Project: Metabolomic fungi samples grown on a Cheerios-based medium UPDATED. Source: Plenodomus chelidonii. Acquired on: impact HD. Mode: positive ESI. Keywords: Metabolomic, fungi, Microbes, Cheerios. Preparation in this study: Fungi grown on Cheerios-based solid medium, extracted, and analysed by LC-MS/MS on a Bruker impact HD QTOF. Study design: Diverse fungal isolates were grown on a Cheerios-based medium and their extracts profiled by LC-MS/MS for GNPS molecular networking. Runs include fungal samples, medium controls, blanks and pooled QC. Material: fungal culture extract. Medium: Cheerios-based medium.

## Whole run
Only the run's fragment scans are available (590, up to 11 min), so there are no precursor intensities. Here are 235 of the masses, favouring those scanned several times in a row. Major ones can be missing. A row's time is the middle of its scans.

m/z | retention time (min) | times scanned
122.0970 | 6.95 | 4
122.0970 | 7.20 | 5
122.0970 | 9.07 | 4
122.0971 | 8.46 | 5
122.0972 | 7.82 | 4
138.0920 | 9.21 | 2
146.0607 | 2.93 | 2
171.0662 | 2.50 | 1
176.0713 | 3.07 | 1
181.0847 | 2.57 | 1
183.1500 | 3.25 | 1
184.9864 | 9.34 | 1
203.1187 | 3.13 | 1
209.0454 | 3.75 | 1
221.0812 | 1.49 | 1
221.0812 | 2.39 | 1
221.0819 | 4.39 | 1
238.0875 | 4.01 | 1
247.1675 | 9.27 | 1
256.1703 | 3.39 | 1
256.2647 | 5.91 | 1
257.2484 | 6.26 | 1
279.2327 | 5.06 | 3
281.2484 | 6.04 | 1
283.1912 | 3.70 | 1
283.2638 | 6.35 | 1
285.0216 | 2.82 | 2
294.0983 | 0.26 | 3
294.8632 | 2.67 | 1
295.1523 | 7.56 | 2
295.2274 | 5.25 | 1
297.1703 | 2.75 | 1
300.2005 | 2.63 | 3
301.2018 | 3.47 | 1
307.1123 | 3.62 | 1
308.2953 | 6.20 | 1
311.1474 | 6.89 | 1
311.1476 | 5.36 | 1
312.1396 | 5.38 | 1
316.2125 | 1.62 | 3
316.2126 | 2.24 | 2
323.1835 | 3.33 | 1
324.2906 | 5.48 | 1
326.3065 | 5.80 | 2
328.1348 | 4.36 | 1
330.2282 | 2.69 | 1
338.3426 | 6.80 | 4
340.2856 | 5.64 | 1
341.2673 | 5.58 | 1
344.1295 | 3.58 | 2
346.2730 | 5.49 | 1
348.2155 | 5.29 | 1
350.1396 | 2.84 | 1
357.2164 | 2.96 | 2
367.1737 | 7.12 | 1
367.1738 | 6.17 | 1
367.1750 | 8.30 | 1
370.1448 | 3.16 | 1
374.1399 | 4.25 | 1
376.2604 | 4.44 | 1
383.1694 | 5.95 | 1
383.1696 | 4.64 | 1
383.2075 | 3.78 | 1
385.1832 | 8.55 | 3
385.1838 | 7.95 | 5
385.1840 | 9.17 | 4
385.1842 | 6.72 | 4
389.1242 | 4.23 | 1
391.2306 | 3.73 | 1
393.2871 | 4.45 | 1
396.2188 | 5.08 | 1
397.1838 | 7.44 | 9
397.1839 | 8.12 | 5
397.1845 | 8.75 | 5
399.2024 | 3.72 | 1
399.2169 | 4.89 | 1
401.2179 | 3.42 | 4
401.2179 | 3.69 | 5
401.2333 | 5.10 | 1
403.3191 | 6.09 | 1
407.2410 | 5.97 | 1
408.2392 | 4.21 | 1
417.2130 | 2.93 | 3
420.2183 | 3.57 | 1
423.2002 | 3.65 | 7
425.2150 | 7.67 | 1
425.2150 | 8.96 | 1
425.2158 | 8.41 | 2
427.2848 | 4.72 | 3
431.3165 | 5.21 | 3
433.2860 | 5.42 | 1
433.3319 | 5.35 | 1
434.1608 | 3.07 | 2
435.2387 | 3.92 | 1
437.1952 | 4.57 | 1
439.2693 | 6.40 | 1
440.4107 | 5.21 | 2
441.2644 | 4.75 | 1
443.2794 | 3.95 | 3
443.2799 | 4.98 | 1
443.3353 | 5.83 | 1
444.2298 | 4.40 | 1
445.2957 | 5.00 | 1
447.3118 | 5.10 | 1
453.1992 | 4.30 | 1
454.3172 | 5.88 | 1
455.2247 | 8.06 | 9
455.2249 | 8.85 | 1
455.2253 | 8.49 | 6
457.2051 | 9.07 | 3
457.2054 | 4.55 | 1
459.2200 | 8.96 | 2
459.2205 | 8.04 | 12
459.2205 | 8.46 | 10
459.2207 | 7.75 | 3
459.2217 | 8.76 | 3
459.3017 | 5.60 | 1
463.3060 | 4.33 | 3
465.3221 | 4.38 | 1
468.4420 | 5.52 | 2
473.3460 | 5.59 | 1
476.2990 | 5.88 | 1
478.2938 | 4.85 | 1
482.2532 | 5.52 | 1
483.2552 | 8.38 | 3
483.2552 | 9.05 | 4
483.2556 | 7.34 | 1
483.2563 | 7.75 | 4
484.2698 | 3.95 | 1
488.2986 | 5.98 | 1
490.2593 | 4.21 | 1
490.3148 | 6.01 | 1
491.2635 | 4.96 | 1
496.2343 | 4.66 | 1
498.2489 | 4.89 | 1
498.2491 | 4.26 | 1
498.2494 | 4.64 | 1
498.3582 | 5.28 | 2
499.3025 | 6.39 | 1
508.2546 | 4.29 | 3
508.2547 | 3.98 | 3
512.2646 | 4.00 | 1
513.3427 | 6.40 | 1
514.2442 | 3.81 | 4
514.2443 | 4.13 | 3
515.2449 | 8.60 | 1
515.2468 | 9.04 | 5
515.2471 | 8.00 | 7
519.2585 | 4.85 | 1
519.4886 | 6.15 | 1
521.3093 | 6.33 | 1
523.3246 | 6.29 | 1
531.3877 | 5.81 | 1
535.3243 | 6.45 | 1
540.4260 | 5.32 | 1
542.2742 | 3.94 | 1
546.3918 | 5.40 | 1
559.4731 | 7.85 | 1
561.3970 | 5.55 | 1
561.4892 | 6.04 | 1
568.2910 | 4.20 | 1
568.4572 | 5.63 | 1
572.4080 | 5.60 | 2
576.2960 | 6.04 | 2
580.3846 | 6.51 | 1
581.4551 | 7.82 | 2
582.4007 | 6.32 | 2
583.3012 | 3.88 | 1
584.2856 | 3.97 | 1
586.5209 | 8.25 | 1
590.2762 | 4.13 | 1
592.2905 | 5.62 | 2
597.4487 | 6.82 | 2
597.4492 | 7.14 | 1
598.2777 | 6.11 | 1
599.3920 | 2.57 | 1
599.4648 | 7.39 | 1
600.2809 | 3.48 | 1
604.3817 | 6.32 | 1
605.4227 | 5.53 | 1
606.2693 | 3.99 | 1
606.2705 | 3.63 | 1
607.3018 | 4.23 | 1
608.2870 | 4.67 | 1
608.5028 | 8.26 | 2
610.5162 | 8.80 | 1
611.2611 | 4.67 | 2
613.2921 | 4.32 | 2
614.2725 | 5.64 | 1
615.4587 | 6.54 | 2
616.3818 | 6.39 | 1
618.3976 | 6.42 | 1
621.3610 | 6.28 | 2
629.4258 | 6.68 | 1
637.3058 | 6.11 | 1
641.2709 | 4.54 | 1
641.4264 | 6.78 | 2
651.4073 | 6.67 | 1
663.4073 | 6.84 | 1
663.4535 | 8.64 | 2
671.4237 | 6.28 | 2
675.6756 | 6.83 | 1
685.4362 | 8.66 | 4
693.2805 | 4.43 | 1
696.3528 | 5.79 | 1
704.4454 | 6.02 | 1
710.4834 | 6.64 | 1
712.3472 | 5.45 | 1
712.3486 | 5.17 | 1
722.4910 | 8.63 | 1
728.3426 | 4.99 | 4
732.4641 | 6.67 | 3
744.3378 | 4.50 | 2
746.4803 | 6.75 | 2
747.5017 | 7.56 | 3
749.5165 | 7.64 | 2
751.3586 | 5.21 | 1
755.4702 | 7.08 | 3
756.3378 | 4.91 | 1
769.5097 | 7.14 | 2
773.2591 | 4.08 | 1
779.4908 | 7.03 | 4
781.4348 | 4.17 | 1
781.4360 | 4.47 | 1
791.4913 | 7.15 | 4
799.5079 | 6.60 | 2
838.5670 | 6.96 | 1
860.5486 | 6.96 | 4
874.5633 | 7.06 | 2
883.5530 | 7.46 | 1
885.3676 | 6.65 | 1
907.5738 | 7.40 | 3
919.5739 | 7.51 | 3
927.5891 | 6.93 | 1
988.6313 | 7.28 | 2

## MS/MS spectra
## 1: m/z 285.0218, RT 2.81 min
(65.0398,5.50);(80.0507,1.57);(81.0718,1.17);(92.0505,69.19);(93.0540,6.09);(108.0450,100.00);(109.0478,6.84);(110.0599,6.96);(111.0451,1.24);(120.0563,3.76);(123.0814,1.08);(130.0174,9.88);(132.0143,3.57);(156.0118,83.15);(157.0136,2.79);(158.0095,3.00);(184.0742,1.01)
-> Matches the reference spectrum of Sulfachloropyridazine. Formula C10H9ClN4O2S, ion [M+H]+, structure n1nc(Cl)ccc1NS(=O)(=O)c1ccc(N)cc1.
Peaks: 156.0118 C6H6NO2S+ from *S(=O)(=O)c1ccc(N)cc1; 130.0174 C4H5ClN3+ from *Nc1ccc(Cl)nn1; 120.0563 C6H6N3+; 110.0599 C6H8NO+; 108.0450 C6H6NO+; 92.0505 C6H6N+ from *c1ccc(N)cc1; 80.0507 C5H6N+; 65.0398 C5H5+

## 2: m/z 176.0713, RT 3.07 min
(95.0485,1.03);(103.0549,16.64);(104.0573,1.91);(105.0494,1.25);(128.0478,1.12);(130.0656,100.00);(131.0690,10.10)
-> [M+H]+ of C10H9NO2, probably Indole-3-acetic acid, O=C(O)Cc1c[nH]c2ccccc12. Confidence 0.71.
Peaks: 130.0656 C9H8N+ indolylmethyl (quinolinium); 103.0549 C8H7+ (loss of C2H3NO2)
Chance of each structure for C10H9NO2 [M+H]+: Indole-3-acetic acid, O=C(O)Cc1c[nH]c2ccccc12 (0.71); other (0.29)

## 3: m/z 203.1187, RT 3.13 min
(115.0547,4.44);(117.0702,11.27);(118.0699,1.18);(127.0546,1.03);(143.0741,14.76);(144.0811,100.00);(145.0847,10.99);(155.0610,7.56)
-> C12H14N2O, seen as [M+H]+. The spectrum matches N-Acetyltryptamine, CC(=O)NCCc1c[nH]c2ccccc12 (MSI level 2).
Peaks: 155.0610 C10H7N2+; 144.0811 C10H10N+ from *CCc1c[nH]c2ccccc12; 143.0741 C10H9N+•; 127.0546 C10H7+ (loss of C2H8N2O); 117.0702 C9H9+ (loss of C3H6N2O); 115.0547 C9H7+ (loss of C3H8N2O)

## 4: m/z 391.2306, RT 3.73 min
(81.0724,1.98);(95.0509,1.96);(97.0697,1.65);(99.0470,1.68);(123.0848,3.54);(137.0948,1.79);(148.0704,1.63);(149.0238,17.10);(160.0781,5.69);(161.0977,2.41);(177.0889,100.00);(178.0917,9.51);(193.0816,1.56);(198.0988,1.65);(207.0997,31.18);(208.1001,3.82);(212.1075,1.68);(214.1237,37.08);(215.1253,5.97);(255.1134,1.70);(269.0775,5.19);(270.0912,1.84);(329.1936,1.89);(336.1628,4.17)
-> Tentatively Hexa(methoxymethyl)melamine, COCN(COC)c1nc(N(COC)COC)nc(N(COC)COC)n1 (C15H30N6O6, [M+H]+). This scan alone may not settle the call. Confidence 0.63.
Peaks: 207.0997 C8H11N6O+; 149.0238 C8H5O3+
Chance of each structure for C15H30N6O6 [M+H]+: Hexa(methoxymethyl)melamine, COCN(COC)c1nc(N(COC)COC)nc(N(COC)COC)n1 (0.63); other (0.37)

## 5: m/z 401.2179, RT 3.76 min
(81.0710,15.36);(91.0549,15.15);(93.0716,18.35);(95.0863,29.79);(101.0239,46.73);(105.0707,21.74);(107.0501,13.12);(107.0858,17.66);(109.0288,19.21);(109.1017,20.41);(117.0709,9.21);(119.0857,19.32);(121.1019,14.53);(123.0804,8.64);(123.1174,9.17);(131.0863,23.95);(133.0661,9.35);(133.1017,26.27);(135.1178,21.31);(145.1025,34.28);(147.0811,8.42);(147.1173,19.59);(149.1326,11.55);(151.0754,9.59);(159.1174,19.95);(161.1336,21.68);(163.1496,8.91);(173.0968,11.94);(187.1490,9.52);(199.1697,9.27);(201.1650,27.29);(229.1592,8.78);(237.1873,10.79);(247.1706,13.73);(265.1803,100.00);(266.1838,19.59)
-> Ion C20H33O8+, likely [M+H]+ of C20H32O8; structure open. Confidence 0.97.
Peaks: 265.1803 C16H25O3+; 247.1706 C16H23O2+; 237.1873 C15H25O2+; 201.1650 C15H21+; 199.1697 C12H23O2+; 187.1490 C14H19+; 173.0968 C12H13O+; 163.1496 C12H19+; 161.1336 C12H17+; 159.1174 C12H15+; 151.0754 C9H11O2+; 149.1326 C11H17+; 147.1173 C11H15+; 147.0811 C10H11O+; 145.1025 C11H13+; 135.1178 C10H15+; 133.1017 C10H13+; 133.0661 C9H9O+; 131.0863 C10H11+; 123.1174 C9H15+; 123.0804 C8H11O+; 121.1019 C9H13+; 119.0857 C9H11+; 117.0709 C9H9+; 109.1017 C8H13+; 109.0288 C6H5O2+; 107.0858 C8H11+; 107.0501 C7H7O+; 105.0707 C8H9+; 101.0239 C4H5O3+; 95.0863 C7H11+; 91.0549 C7H7+; 81.0710 C6H9+
Chance of each structure for C20H32O8 [M+H]+: Berkeleylactone G, CC1OC(=O)C=CC(O)C(OC(=O)CCC(=O)O)CCCCCCCCC1O (0.24); Mangiferaelactone, CCCCCCCC1OC(=O)CCC(OC(=O)CCC(=O)O)C=CC(O)C1O (0.09); Berkeleylactone H, O=C(O)CCC(=O)OC1CCCCCCCCCC(CO)OC(=O)C=CC1O (0.07); other (0.60)

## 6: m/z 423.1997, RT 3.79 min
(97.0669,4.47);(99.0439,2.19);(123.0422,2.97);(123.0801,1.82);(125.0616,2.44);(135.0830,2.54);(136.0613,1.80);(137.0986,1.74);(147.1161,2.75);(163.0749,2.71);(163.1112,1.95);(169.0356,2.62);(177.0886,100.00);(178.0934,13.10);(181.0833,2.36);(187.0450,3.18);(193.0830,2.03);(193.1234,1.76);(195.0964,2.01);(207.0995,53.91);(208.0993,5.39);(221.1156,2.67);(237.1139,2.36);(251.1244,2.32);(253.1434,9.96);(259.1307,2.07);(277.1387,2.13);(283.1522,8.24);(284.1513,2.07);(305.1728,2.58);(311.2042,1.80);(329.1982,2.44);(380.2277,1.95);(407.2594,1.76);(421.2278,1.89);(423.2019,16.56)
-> Comes out with scan 5, and together they fit one molecule, C20H32O8, as [M+H]+ there and [M+Na]+ here. So this ion is probably C20H32NaO8+.
Peaks: 423.2019 precursor; 283.1522 C13H24NaO5+; 253.1434 C12H22NaO4+; 207.0995 C10H16NaO3+; 177.0886 C9H14NaO2+

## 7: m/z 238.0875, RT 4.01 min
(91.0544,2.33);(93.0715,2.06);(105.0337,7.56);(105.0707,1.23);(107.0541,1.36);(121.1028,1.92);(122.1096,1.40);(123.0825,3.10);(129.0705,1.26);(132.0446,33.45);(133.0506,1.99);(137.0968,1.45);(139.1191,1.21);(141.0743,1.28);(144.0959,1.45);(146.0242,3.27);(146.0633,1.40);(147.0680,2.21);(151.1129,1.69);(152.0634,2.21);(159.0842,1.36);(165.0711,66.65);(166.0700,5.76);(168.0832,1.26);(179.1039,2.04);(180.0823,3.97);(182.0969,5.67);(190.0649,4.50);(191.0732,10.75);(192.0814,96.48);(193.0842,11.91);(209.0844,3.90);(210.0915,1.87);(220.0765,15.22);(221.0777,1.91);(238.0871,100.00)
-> [M+H]+ of C15H11NO2. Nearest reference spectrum Viridicatin, O=c1[nH]c2ccccc2c(-c2ccccc2)c1O; the fit is partial, so an isomer is as likely.
Peaks: 238.0871 precursor; 220.0765 C15H10NO+ (loss of H2O); 192.0814 C14H10N+ (loss of CH2O2); 182.0969 C13H12N+ (loss of C2O2); 165.0711 C13H9+ (loss of C2H3NO2); 132.0446 C8H6NO+; 105.0337 C7H5O+

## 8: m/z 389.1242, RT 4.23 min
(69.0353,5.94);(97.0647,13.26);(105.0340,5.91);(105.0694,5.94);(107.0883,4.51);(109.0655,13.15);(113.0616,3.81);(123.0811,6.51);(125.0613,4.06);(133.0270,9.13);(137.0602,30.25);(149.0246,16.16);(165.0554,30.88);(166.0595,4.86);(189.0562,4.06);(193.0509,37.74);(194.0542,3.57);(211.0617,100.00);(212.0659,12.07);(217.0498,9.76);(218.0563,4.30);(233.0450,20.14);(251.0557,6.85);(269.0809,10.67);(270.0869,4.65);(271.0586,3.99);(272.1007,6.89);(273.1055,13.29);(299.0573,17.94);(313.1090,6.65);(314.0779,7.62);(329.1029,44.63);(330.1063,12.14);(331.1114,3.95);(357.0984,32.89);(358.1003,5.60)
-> Level 3: C20H20O8 | [M+H]+ | 3-O-methylfunicone or isomer | CC=Cc1occ(C(=O)c2c(OC)cc(OC)cc2C(=O)OC)c(=O)c1OC.
Peaks: 357.0984 C19H17O7+ (loss of CH4O); 329.1029 C18H17O6+ (loss of C2H4O2); 313.1090 C18H17O5+ (loss of C2H4O3); 299.0573 C16H11O6+ (loss of C4H10O2); 251.0557 C12H11O6+; 233.0450 C12H9O5+; 217.0498 C12H9O4+; 211.0617 C10H11O5+; 193.0509 C10H9O4+; 165.0554 C9H9O3+; 109.0655 C7H9O+; 105.0340 C7H5O+; 97.0647 C6H9O+

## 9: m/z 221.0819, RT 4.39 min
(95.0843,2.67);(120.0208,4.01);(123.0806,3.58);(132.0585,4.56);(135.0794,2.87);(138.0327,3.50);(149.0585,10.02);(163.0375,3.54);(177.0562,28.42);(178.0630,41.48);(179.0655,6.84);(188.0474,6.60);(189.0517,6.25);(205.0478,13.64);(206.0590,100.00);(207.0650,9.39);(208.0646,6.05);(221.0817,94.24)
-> Likely Eugenitin, COc1cc2oc(C)cc(=O)c2c(O)c1C or a close isomer (C12H12O4, [M+H]+). Confidence 0.78. Likely class: Benzopyrans.
Peaks: 221.0817 precursor; 206.0590 C11H10O4+•; 178.0630 C10H10O3+•; 177.0562 C10H9O3+ (loss of C2H4O)
Chance of each structure for C12H12O4 [M+H]+: Eugenitin, COc1cc2oc(C)cc(=O)c2c(O)c1C (0.36); 2,6-dimethyl-5-methoxyl-7-hydroxylchromone, COc1c(C)c(O)cc2oc(C)cc(=O)c12 (0.06); Isoeugenitin, COc1cc(O)c2c(=O)cc(C)oc2c1C (0.04); other (0.54)

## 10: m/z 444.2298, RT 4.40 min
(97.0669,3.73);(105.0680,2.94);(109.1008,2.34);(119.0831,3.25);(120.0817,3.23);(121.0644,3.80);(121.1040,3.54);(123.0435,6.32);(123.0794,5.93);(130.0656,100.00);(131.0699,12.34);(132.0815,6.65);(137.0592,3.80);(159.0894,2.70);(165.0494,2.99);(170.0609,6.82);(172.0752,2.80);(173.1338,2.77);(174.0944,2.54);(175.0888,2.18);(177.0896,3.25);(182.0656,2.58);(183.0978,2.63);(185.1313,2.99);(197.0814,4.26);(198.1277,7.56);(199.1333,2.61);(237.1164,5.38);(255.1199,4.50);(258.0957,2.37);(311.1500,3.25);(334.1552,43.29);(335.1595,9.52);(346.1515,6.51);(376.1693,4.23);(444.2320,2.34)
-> Likely Puberulin, C=CC(C)(C)C12CC3C(=O)NC(Cc4ccccc4)C(=O)N3C1N(C(C)=O)c1ccccc12 or a close isomer (C27H29N3O3, [M+H]+). Confidence 0.73.
Peaks: 444.2320 precursor; 376.1693 C22H22N3O3+ (loss of C5H8); 170.0609 C11H8NO+; 132.0815 C9H10N+; 130.0656 C9H8N+

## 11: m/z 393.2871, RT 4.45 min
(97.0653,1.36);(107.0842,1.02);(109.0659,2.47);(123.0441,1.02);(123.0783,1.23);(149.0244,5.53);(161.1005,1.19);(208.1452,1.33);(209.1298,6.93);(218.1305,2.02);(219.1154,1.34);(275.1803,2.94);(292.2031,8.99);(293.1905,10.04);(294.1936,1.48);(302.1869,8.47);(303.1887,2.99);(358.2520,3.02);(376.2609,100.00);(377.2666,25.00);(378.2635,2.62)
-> Tentatively CC(C)(C)C(=O)Nc1cc(NC(=O)C(C)(C)C)cc(NC(=O)C(C)(C)C)c1 (C21H33N3O3, [M+NH4]+). Confidence 0.67.
Peaks: 376.2609 C21H34N3O3+ (loss of NH3); 293.1905 C19H23N3+•; 292.2031 C16H26N3O2+; 209.1298 C11H17N2O2+; 149.0244 C8H5O3+
Chance of each structure for C21H33N3O3 [M+NH4]+: CC(C)(C)C(=O)Nc1cc(NC(=O)C(C)(C)C)cc(NC(=O)C(C)(C)C)c1 (0.67); N-[3,5-bis(2-methylbutanoylamino)phenyl]-2-methylbutanamide, CCC(C)C(=O)Nc1cc(NC(=O)C(C)CC)cc(NC(=O)C(C)CC)c1 (0.05); other (0.28)

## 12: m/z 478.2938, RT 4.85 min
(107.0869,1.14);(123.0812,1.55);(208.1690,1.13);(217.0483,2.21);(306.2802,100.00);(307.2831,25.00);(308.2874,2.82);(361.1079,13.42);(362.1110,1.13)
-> Tentatively GP-NAE 18:2, CCCCCC=CCC=CCCCCCCCC(=O)NCCOP(=O)(O)OCC(O)CO or a related isomer (C23H44NO7P, [M+H]+). Confidence 0.53.
Peaks: 306.2802 C20H36NO+

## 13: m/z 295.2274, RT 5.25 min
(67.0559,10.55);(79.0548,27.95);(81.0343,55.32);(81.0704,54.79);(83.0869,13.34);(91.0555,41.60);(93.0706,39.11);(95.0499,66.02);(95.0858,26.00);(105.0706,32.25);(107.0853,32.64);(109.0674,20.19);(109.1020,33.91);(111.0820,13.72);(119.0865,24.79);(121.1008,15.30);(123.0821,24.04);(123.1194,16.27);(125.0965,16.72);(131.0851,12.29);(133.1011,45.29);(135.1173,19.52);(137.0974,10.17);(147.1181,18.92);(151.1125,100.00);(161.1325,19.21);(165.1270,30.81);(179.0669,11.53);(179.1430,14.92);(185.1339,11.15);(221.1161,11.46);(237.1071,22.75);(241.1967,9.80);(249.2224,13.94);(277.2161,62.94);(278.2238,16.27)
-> A weak lead: FA 18:3;O, C18H30O3, [M+H]+. Confidence 0.53.
Peaks: 249.2224 C17H29O+ (loss of CH2O2); 241.1967 C18H25+ (loss of 3 H2O); 161.1325 C12H17+; 151.1125 C10H15O+; 147.1181 C11H15+; 137.0974 C9H13O+; 135.1173 C10H15+; 133.1011 C10H13+; 125.0965 C8H13O+; 123.0821 C8H11O+; 119.0865 C9H11+; 111.0820 C7H11O+; 109.1020 C8H13+; 107.0853 C8H11+; 105.0706 C8H9+; 95.0858 C7H11+; 95.0499 C6H7O+; 93.0706 C7H9+; 91.0555 C7H7+; 83.0869 C6H11+; 81.0704 C6H9+; 81.0343 C5H5O+; 79.0548 C6H7+

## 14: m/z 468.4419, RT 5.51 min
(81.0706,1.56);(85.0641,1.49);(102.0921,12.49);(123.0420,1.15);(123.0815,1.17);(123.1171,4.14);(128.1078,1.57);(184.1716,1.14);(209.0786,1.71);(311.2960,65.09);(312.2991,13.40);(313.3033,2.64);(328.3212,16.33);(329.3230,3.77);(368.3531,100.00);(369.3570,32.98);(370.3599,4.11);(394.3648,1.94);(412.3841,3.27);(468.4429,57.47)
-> Tentatively CCCCCCCCCCCCCCCCCC(=O)OCCN1C(C)(C)CC(O)CC1(C)C or a related isomer (C29H57NO3, [M+H]+). Confidence 0.63. Likely class: Fatty Acyls.
Peaks: 468.4429 precursor; 368.3531 C23H46NO2+; 311.2960 C20H39O2+; 123.1171 C9H15+; 102.0921 C5H12NO+

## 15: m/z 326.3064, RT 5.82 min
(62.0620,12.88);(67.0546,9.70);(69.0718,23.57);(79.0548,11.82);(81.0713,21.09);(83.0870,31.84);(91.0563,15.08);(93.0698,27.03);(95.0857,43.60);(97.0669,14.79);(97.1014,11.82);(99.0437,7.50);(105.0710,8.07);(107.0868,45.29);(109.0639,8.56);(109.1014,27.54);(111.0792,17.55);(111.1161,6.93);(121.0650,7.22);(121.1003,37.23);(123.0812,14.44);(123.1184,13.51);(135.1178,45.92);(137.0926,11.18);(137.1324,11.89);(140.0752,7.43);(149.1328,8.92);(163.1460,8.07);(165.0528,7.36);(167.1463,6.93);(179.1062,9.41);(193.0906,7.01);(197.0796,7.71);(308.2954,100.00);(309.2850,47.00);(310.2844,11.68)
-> A weak lead: NAE 18:1, C20H39NO2, [M+H]+. Confidence 0.92.
Peaks: 308.2954 C20H38NO+ (loss of H2O); 149.1328 C11H17+; 137.1324 C10H17+; 135.1178 C10H15+; 123.1184 C9H15+; 123.0812 C8H11O+; 121.0650 C8H9O+; 109.1014 C8H13+; 107.0868 C8H11+; 105.0710 C8H9+; 99.0437 C5H7O2+; 97.1014 C7H13+; 95.0857 C7H11+; 93.0698 C7H9+; 83.0870 C6H11+; 79.0548 C6H7+; 67.0546 C5H7+

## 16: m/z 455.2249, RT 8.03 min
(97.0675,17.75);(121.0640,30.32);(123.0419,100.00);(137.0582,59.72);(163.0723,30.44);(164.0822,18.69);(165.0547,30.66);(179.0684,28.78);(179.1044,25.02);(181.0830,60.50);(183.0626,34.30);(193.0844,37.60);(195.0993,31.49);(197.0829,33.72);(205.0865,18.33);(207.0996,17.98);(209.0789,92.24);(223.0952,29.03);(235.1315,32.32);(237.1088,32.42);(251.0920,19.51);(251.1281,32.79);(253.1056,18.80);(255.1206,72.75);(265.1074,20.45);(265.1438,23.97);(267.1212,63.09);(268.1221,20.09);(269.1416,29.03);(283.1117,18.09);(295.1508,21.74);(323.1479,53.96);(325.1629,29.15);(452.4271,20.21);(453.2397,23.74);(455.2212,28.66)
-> Ion C21H36NaO9+, likely [M+Na]+ of C21H36O9; structure open. Confidence 0.82.
Peaks: 325.1629 C15H26NaO6+; 323.1479 C15H24NaO6+; 267.1212 C12H20NaO5+; 265.1438 C15H21O4+; 255.1206 C11H20NaO5+; 253.1056 C11H18NaO5+; 251.1281 C14H19O4+; 235.1315 C12H20NaO3+; 223.0952 C10H16NaO4+; 207.0996 C10H16NaO3+; 205.0865 C12H13O3+; 195.0993 C9H16NaO3+; 193.0844 C9H14NaO3+; 179.1044 C9H16NaO2+; 179.0684 C8H12NaO3+; 165.0547 C9H9O3+; 121.0640 C6H10NaO+

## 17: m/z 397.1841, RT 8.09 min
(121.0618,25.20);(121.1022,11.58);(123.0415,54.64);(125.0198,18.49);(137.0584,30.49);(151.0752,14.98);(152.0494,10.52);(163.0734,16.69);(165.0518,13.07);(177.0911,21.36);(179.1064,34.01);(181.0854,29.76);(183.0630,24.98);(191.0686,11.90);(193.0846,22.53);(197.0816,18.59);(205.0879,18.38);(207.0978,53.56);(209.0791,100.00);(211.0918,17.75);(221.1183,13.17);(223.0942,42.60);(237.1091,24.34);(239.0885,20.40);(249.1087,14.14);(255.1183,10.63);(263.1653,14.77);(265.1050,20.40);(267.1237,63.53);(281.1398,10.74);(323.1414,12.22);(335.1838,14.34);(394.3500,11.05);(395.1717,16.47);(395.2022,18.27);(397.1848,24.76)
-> Ion C18H30NaO8+, likely [M+Na]+ of C18H30O8; structure open. This scan alone may not settle the call. Confidence 0.84.
Peaks: 397.1848 precursor; 335.1838 C17H28NaO5+ (loss of CH2O3); 281.1398 C15H21O5+; 267.1237 C14H19O5+; 265.1050 C12H18NaO5+; 263.1653 C16H23O3+; 221.1183 C13H17O3+; 205.0879 C12H13O3+; 197.0816 C10H13O4+; 193.0846 C9H14NaO3+; 191.0686 C9H12NaO3+; 183.0630 C7H12NaO4+; 181.0854 C8H14NaO3+; 177.0911 C11H13O2+; 163.0734 C8H12NaO2+; 151.0752 C9H11O2+; 121.1022 C9H13+

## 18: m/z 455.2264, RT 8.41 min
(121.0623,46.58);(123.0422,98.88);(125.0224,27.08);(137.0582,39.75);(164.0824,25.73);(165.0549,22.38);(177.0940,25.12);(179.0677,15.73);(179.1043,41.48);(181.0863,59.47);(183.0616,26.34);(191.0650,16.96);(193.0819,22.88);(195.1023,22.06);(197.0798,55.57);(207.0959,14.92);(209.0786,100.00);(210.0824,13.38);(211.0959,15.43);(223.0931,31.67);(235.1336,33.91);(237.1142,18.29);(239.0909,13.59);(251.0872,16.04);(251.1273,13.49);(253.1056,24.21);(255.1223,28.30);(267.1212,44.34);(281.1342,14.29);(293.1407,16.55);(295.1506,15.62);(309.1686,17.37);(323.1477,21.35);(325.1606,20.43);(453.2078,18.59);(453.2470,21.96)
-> Ion C21H36NaO9+, likely [M+Na]+ of C21H36O9; structure open. This scan alone may not settle the call. Confidence 0.76.
Peaks: 323.1477 C15H24NaO6+; 309.1686 C15H26NaO5+; 267.1212 C12H20NaO5+; 255.1223 C11H20NaO5+; 253.1056 C11H18NaO5+; 251.1273 C12H20NaO4+; 239.0909 C10H16NaO5+; 237.1142 C13H17O4+; 235.1336 C14H19O3+; 211.0959 C9H16NaO4+; 197.0798 C8H14NaO4+; 195.1023 C11H15O3+; 181.0863 C10H13O3+; 179.1043 C9H16NaO2+; 165.0549 C9H9O3+; 125.0224 C4H6NaO3+; 121.0623 C6H10NaO+

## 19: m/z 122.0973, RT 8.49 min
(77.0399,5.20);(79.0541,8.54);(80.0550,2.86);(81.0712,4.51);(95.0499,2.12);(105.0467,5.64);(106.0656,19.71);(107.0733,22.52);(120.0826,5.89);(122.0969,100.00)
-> Ion C8H12N+, likely [M+H]+ of C8H11N; structure open. Confidence 1.00. Likely class: Pyridines and derivatives.
Peaks: 122.0969 precursor; 107.0733 C7H9N+•; 106.0656 C7H8N+ (loss of CH4); 81.0712 C6H9+ (loss of C2H3N); 79.0541 C6H7+ (loss of C2H5N); 77.0399 C6H5+ (loss of C2H7N)
Chance of each structure for C8H11N [M+H]+: 2,4,6-Trimethylpyridine, Cc1cc(C)nc(C)c1 (0.38); 2,3,6-trimethylpyridine, Cc1ccc(C)c(C)n1 (0.04); other (0.58)

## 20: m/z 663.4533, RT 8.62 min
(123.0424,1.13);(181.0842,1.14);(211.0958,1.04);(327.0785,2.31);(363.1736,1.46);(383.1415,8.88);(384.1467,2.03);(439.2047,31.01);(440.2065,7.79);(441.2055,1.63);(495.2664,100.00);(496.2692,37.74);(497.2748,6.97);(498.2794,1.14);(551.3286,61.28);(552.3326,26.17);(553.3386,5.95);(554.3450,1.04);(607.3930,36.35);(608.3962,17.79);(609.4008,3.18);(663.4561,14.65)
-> [M+H]+, C42H63O4P, CC(C)(C)c1ccc(OP(=O)(Oc2ccc(C(C)(C)C)cc2C(C)(C)C)Oc2ccc(C(C)(C)C)cc2C(C)(C)C)c(C(C)(C)C)c1, Tris(2,4-di-tert-butylphenyl)phosphate [level 2].
Peaks: 663.4561 precursor; 607.3930 C38H56O4P+ (loss of C4H8); 495.2664 C30H40O4P+; 439.2047 C26H32O4P+; 383.1415 C22H24O4P+; 327.0785 C18H16O4P+

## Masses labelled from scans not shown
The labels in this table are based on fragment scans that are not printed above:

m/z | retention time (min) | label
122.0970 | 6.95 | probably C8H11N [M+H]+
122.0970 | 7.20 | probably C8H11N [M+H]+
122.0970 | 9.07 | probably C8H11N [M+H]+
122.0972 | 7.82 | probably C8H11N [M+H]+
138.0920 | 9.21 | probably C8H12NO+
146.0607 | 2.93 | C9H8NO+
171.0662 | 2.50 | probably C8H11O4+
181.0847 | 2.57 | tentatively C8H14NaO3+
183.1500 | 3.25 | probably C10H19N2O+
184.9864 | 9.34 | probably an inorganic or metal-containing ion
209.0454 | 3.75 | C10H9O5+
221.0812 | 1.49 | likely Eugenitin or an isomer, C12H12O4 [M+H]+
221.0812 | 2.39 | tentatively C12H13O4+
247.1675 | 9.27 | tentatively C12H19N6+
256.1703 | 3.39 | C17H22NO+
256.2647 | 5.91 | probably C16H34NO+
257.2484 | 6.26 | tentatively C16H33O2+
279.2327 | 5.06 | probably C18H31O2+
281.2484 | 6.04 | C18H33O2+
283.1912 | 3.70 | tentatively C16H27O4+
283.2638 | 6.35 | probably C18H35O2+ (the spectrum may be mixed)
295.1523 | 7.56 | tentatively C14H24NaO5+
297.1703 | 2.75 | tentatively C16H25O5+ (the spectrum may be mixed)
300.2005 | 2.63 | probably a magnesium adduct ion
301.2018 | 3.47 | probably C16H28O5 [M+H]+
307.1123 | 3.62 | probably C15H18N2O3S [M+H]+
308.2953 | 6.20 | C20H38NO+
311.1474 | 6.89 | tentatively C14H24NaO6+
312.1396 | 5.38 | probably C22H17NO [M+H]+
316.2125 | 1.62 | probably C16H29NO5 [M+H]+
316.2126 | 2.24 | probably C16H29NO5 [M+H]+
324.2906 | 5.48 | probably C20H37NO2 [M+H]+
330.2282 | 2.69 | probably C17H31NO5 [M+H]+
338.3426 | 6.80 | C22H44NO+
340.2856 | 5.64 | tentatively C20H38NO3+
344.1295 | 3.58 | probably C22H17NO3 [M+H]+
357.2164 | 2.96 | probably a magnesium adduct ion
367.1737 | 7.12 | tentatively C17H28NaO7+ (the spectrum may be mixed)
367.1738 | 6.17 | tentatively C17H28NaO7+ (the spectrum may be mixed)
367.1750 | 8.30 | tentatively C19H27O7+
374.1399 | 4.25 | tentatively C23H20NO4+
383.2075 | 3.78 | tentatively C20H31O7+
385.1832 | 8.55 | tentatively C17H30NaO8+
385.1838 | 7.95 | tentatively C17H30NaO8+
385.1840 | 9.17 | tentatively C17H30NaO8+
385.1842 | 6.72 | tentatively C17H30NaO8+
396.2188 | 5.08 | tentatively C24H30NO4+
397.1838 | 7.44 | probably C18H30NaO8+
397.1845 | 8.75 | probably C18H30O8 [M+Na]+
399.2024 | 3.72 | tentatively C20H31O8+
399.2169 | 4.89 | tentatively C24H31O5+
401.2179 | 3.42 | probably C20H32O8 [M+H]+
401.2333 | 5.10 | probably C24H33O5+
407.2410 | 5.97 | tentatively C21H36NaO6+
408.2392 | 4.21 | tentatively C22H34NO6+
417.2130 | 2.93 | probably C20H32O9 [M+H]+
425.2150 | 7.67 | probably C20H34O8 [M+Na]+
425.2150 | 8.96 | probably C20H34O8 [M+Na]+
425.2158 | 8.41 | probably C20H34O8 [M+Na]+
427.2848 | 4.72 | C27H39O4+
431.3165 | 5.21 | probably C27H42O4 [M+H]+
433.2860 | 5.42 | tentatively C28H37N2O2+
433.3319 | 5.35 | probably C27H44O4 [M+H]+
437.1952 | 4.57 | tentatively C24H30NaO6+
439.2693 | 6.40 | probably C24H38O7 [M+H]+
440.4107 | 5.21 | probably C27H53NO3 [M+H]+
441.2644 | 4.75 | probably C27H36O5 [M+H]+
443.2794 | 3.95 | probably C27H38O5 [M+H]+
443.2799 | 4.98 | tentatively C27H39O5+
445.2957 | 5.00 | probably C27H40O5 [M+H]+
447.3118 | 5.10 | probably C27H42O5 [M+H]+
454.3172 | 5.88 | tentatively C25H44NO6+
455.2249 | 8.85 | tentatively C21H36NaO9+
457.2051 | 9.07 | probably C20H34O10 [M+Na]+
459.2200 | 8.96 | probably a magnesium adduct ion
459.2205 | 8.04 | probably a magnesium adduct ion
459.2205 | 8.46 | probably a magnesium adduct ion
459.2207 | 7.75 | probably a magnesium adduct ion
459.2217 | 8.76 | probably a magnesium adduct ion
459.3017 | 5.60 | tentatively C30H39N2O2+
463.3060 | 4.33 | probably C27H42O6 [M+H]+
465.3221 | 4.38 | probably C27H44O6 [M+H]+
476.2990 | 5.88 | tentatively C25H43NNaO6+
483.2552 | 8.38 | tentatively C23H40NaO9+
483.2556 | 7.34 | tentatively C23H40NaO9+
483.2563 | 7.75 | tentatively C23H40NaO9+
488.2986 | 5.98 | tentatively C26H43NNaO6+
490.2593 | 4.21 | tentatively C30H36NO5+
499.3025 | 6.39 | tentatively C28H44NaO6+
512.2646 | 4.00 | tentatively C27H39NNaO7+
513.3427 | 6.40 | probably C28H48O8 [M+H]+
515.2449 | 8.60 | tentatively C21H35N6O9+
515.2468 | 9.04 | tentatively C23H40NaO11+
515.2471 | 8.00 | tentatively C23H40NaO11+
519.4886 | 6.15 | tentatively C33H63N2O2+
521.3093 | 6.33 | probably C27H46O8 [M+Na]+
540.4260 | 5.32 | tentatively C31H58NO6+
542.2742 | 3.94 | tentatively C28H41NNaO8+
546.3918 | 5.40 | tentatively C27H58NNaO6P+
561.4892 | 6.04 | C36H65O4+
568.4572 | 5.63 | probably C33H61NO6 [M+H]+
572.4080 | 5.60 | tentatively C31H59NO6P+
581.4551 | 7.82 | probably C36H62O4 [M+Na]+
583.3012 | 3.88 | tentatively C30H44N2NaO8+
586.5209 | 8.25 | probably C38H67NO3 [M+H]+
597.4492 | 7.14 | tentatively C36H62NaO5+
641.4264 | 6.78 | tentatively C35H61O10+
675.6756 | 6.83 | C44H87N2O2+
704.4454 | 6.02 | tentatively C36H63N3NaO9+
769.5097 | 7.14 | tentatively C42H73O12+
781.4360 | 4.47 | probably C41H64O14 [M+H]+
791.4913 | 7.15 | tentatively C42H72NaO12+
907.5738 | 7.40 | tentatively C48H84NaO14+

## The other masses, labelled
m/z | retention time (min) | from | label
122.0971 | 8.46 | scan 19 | probably C8H11N [M+H]+
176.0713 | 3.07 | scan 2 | likely Indole-3-acetic acid, C10H9NO2 [M+H]+
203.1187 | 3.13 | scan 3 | putatively N-Acetyltryptamine, C12H14N2O [M+H]+
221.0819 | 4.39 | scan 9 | likely Eugenitin or an isomer, C12H12O4 [M+H]+
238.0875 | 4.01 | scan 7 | tentatively Viridicatin or an isomer, C15H11NO2 [M+H]+
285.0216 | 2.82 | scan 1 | putatively Sulfachloropyridazine, C10H9ClN4O2S [M+H]+, often an added standard
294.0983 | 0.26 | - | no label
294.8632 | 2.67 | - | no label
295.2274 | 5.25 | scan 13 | tentatively FA 18:3;O, C18H30O3 [M+H]+
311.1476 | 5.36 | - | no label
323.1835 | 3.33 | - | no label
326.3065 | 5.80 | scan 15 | tentatively NAE 18:1, C20H39NO2 [M+H]+, usually a lab contaminant
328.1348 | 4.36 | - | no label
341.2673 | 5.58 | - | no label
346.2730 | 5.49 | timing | probably [M+Na]+ of the molecule that gives 324.2906 (C20H37NO2)
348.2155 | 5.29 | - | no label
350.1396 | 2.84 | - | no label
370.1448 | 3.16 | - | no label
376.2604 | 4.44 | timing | probably [M+H]+ of the molecule that gives 393.2871 (C21H33N3O3), usually a lab contaminant
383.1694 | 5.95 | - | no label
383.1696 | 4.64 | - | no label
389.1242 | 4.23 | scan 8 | tentatively 3-O-methylfunicone or an isomer, C20H20O8 [M+H]+
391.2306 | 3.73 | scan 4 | tentatively Hexa(methoxymethyl)melamine, C15H30N6O6 [M+H]+, usually a lab contaminant
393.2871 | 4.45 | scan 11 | tentatively CC(C)(C)C(=O)Nc1cc(NC(=O)C(C)(C)C)cc(NC(=O)C(C)(C)C)c1, C21H33N3O3 [M+NH4]+, usually a lab contaminant
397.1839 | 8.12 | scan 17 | probably C18H30O8 [M+Na]+
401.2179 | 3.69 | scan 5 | probably C20H32O8 [M+H]+
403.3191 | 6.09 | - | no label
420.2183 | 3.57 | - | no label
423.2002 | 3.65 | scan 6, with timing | probably [M+Na]+ of the molecule that gives 401.2179 (C20H32O8)
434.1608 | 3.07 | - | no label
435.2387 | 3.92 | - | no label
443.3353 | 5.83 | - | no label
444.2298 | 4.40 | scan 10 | likely Puberulin or an isomer, C27H29N3O3 [M+H]+
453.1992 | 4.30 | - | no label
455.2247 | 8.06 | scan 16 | probably C21H36O9 [M+Na]+
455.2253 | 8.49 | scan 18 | probably C21H36O9 [M+Na]+
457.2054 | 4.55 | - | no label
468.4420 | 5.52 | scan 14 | tentatively CCCCCCCCCCCCCCCCCC(=O)OCCN1C(C)(C)CC(O)CC1(C)C or an isomer, C29H57NO3 [M+H]+, usually a lab contaminant
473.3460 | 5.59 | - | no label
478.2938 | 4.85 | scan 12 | tentatively GP-NAE 18:2 or an isomer, C23H44NO7P [M+H]+
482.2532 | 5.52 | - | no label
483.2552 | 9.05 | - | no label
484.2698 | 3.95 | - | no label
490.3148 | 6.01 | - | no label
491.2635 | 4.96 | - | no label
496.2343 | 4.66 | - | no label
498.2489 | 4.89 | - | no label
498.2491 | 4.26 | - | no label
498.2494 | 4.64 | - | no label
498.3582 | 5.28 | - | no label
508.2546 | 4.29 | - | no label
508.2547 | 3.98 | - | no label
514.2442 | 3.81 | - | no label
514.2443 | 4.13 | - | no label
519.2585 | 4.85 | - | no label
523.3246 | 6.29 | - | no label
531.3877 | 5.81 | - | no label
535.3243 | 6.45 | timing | probably [M+Na]+ of the molecule that gives 513.3427 (C28H48O8)
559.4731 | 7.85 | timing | probably [M+H]+ of the molecule that gives 581.4551 (C36H62O4)
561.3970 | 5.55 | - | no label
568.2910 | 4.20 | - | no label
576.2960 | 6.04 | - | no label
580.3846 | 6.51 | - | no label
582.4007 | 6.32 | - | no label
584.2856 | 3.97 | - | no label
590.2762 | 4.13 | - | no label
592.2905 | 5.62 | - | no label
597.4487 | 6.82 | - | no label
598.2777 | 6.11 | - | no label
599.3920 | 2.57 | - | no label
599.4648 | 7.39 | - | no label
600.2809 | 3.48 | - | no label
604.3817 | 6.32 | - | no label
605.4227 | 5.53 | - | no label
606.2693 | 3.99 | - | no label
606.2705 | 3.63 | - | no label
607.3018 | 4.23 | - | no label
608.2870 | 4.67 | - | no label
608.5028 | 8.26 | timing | probably [M+Na]+ of the molecule that gives 586.5209 (C38H67NO3)
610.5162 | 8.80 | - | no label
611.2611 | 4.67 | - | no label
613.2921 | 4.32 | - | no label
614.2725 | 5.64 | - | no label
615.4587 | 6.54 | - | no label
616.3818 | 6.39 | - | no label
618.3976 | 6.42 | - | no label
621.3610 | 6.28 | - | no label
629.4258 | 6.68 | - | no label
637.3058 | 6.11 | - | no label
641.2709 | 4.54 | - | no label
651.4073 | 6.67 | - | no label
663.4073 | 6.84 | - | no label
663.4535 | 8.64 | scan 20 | putatively Tris(2,4-di-tert-butylphenyl)phosphate, C42H63O4P [M+H]+, usually a lab contaminant
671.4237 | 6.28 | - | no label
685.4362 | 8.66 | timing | probably [M+Na]+ of the molecule that gives 663.4535 (putatively Tris(2,4-di-tert-butylphenyl)phosphate), usually a lab contaminant
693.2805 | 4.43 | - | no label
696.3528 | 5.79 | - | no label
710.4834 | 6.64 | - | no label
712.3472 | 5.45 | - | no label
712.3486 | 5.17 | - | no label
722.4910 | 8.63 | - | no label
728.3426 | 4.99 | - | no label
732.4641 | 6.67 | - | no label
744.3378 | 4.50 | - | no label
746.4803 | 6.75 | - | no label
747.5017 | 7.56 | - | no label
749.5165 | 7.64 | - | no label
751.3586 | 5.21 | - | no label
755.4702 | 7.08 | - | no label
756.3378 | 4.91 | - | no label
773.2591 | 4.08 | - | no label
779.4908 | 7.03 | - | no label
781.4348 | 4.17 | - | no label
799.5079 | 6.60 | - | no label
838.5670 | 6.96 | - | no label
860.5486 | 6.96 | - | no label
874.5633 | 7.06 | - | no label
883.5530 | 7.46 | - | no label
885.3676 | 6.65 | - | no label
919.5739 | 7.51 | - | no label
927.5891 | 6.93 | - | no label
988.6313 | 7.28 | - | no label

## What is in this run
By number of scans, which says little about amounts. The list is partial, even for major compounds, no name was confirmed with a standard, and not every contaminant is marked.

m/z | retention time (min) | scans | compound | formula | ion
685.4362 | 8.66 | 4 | putatively Tris(2,4-di-tert-butylphenyl)phosphate, usually a lab contaminant | C42H63O4P | probably [M+Na]+
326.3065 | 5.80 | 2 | tentatively NAE 18:1, usually a lab contaminant | C20H39NO2 | [M+H]+
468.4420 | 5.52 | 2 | tentatively CCCCCCCCCCCCCCCCCC(=O)OCCN1C(C)(C)CC(O)CC1(C)C or an isomer, usually a lab contaminant | C29H57NO3 | [M+H]+
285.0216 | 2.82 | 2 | putatively Sulfachloropyridazine, often an added standard | C10H9ClN4O2S | [M+H]+
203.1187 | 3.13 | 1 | putatively N-Acetyltryptamine | C12H14N2O | [M+H]+
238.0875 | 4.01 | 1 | tentatively Viridicatin or an isomer | C15H11NO2 | [M+H]+
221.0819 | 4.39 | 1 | likely Eugenitin or an isomer | C12H12O4 | [M+H]+
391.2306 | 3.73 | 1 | tentatively Hexa(methoxymethyl)melamine, usually a lab contaminant | C15H30N6O6 | [M+H]+
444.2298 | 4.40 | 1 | likely Puberulin or an isomer | C27H29N3O3 | [M+H]+
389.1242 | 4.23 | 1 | tentatively 3-O-methylfunicone or an isomer | C20H20O8 | [M+H]+
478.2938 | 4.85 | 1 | tentatively GP-NAE 18:2 or an isomer | C23H44NO7P | [M+H]+
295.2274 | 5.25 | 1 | tentatively FA 18:3;O | C18H30O3 | [M+H]+
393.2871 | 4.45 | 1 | tentatively CC(C)(C)C(=O)Nc1cc(NC(=O)C(C)(C)C)cc(NC(=O)C(C)(C)C)c1, usually a lab contaminant | C21H33N3O3 | [M+NH4]+
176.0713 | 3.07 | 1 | likely Indole-3-acetic acid | C10H9NO2 | [M+H]+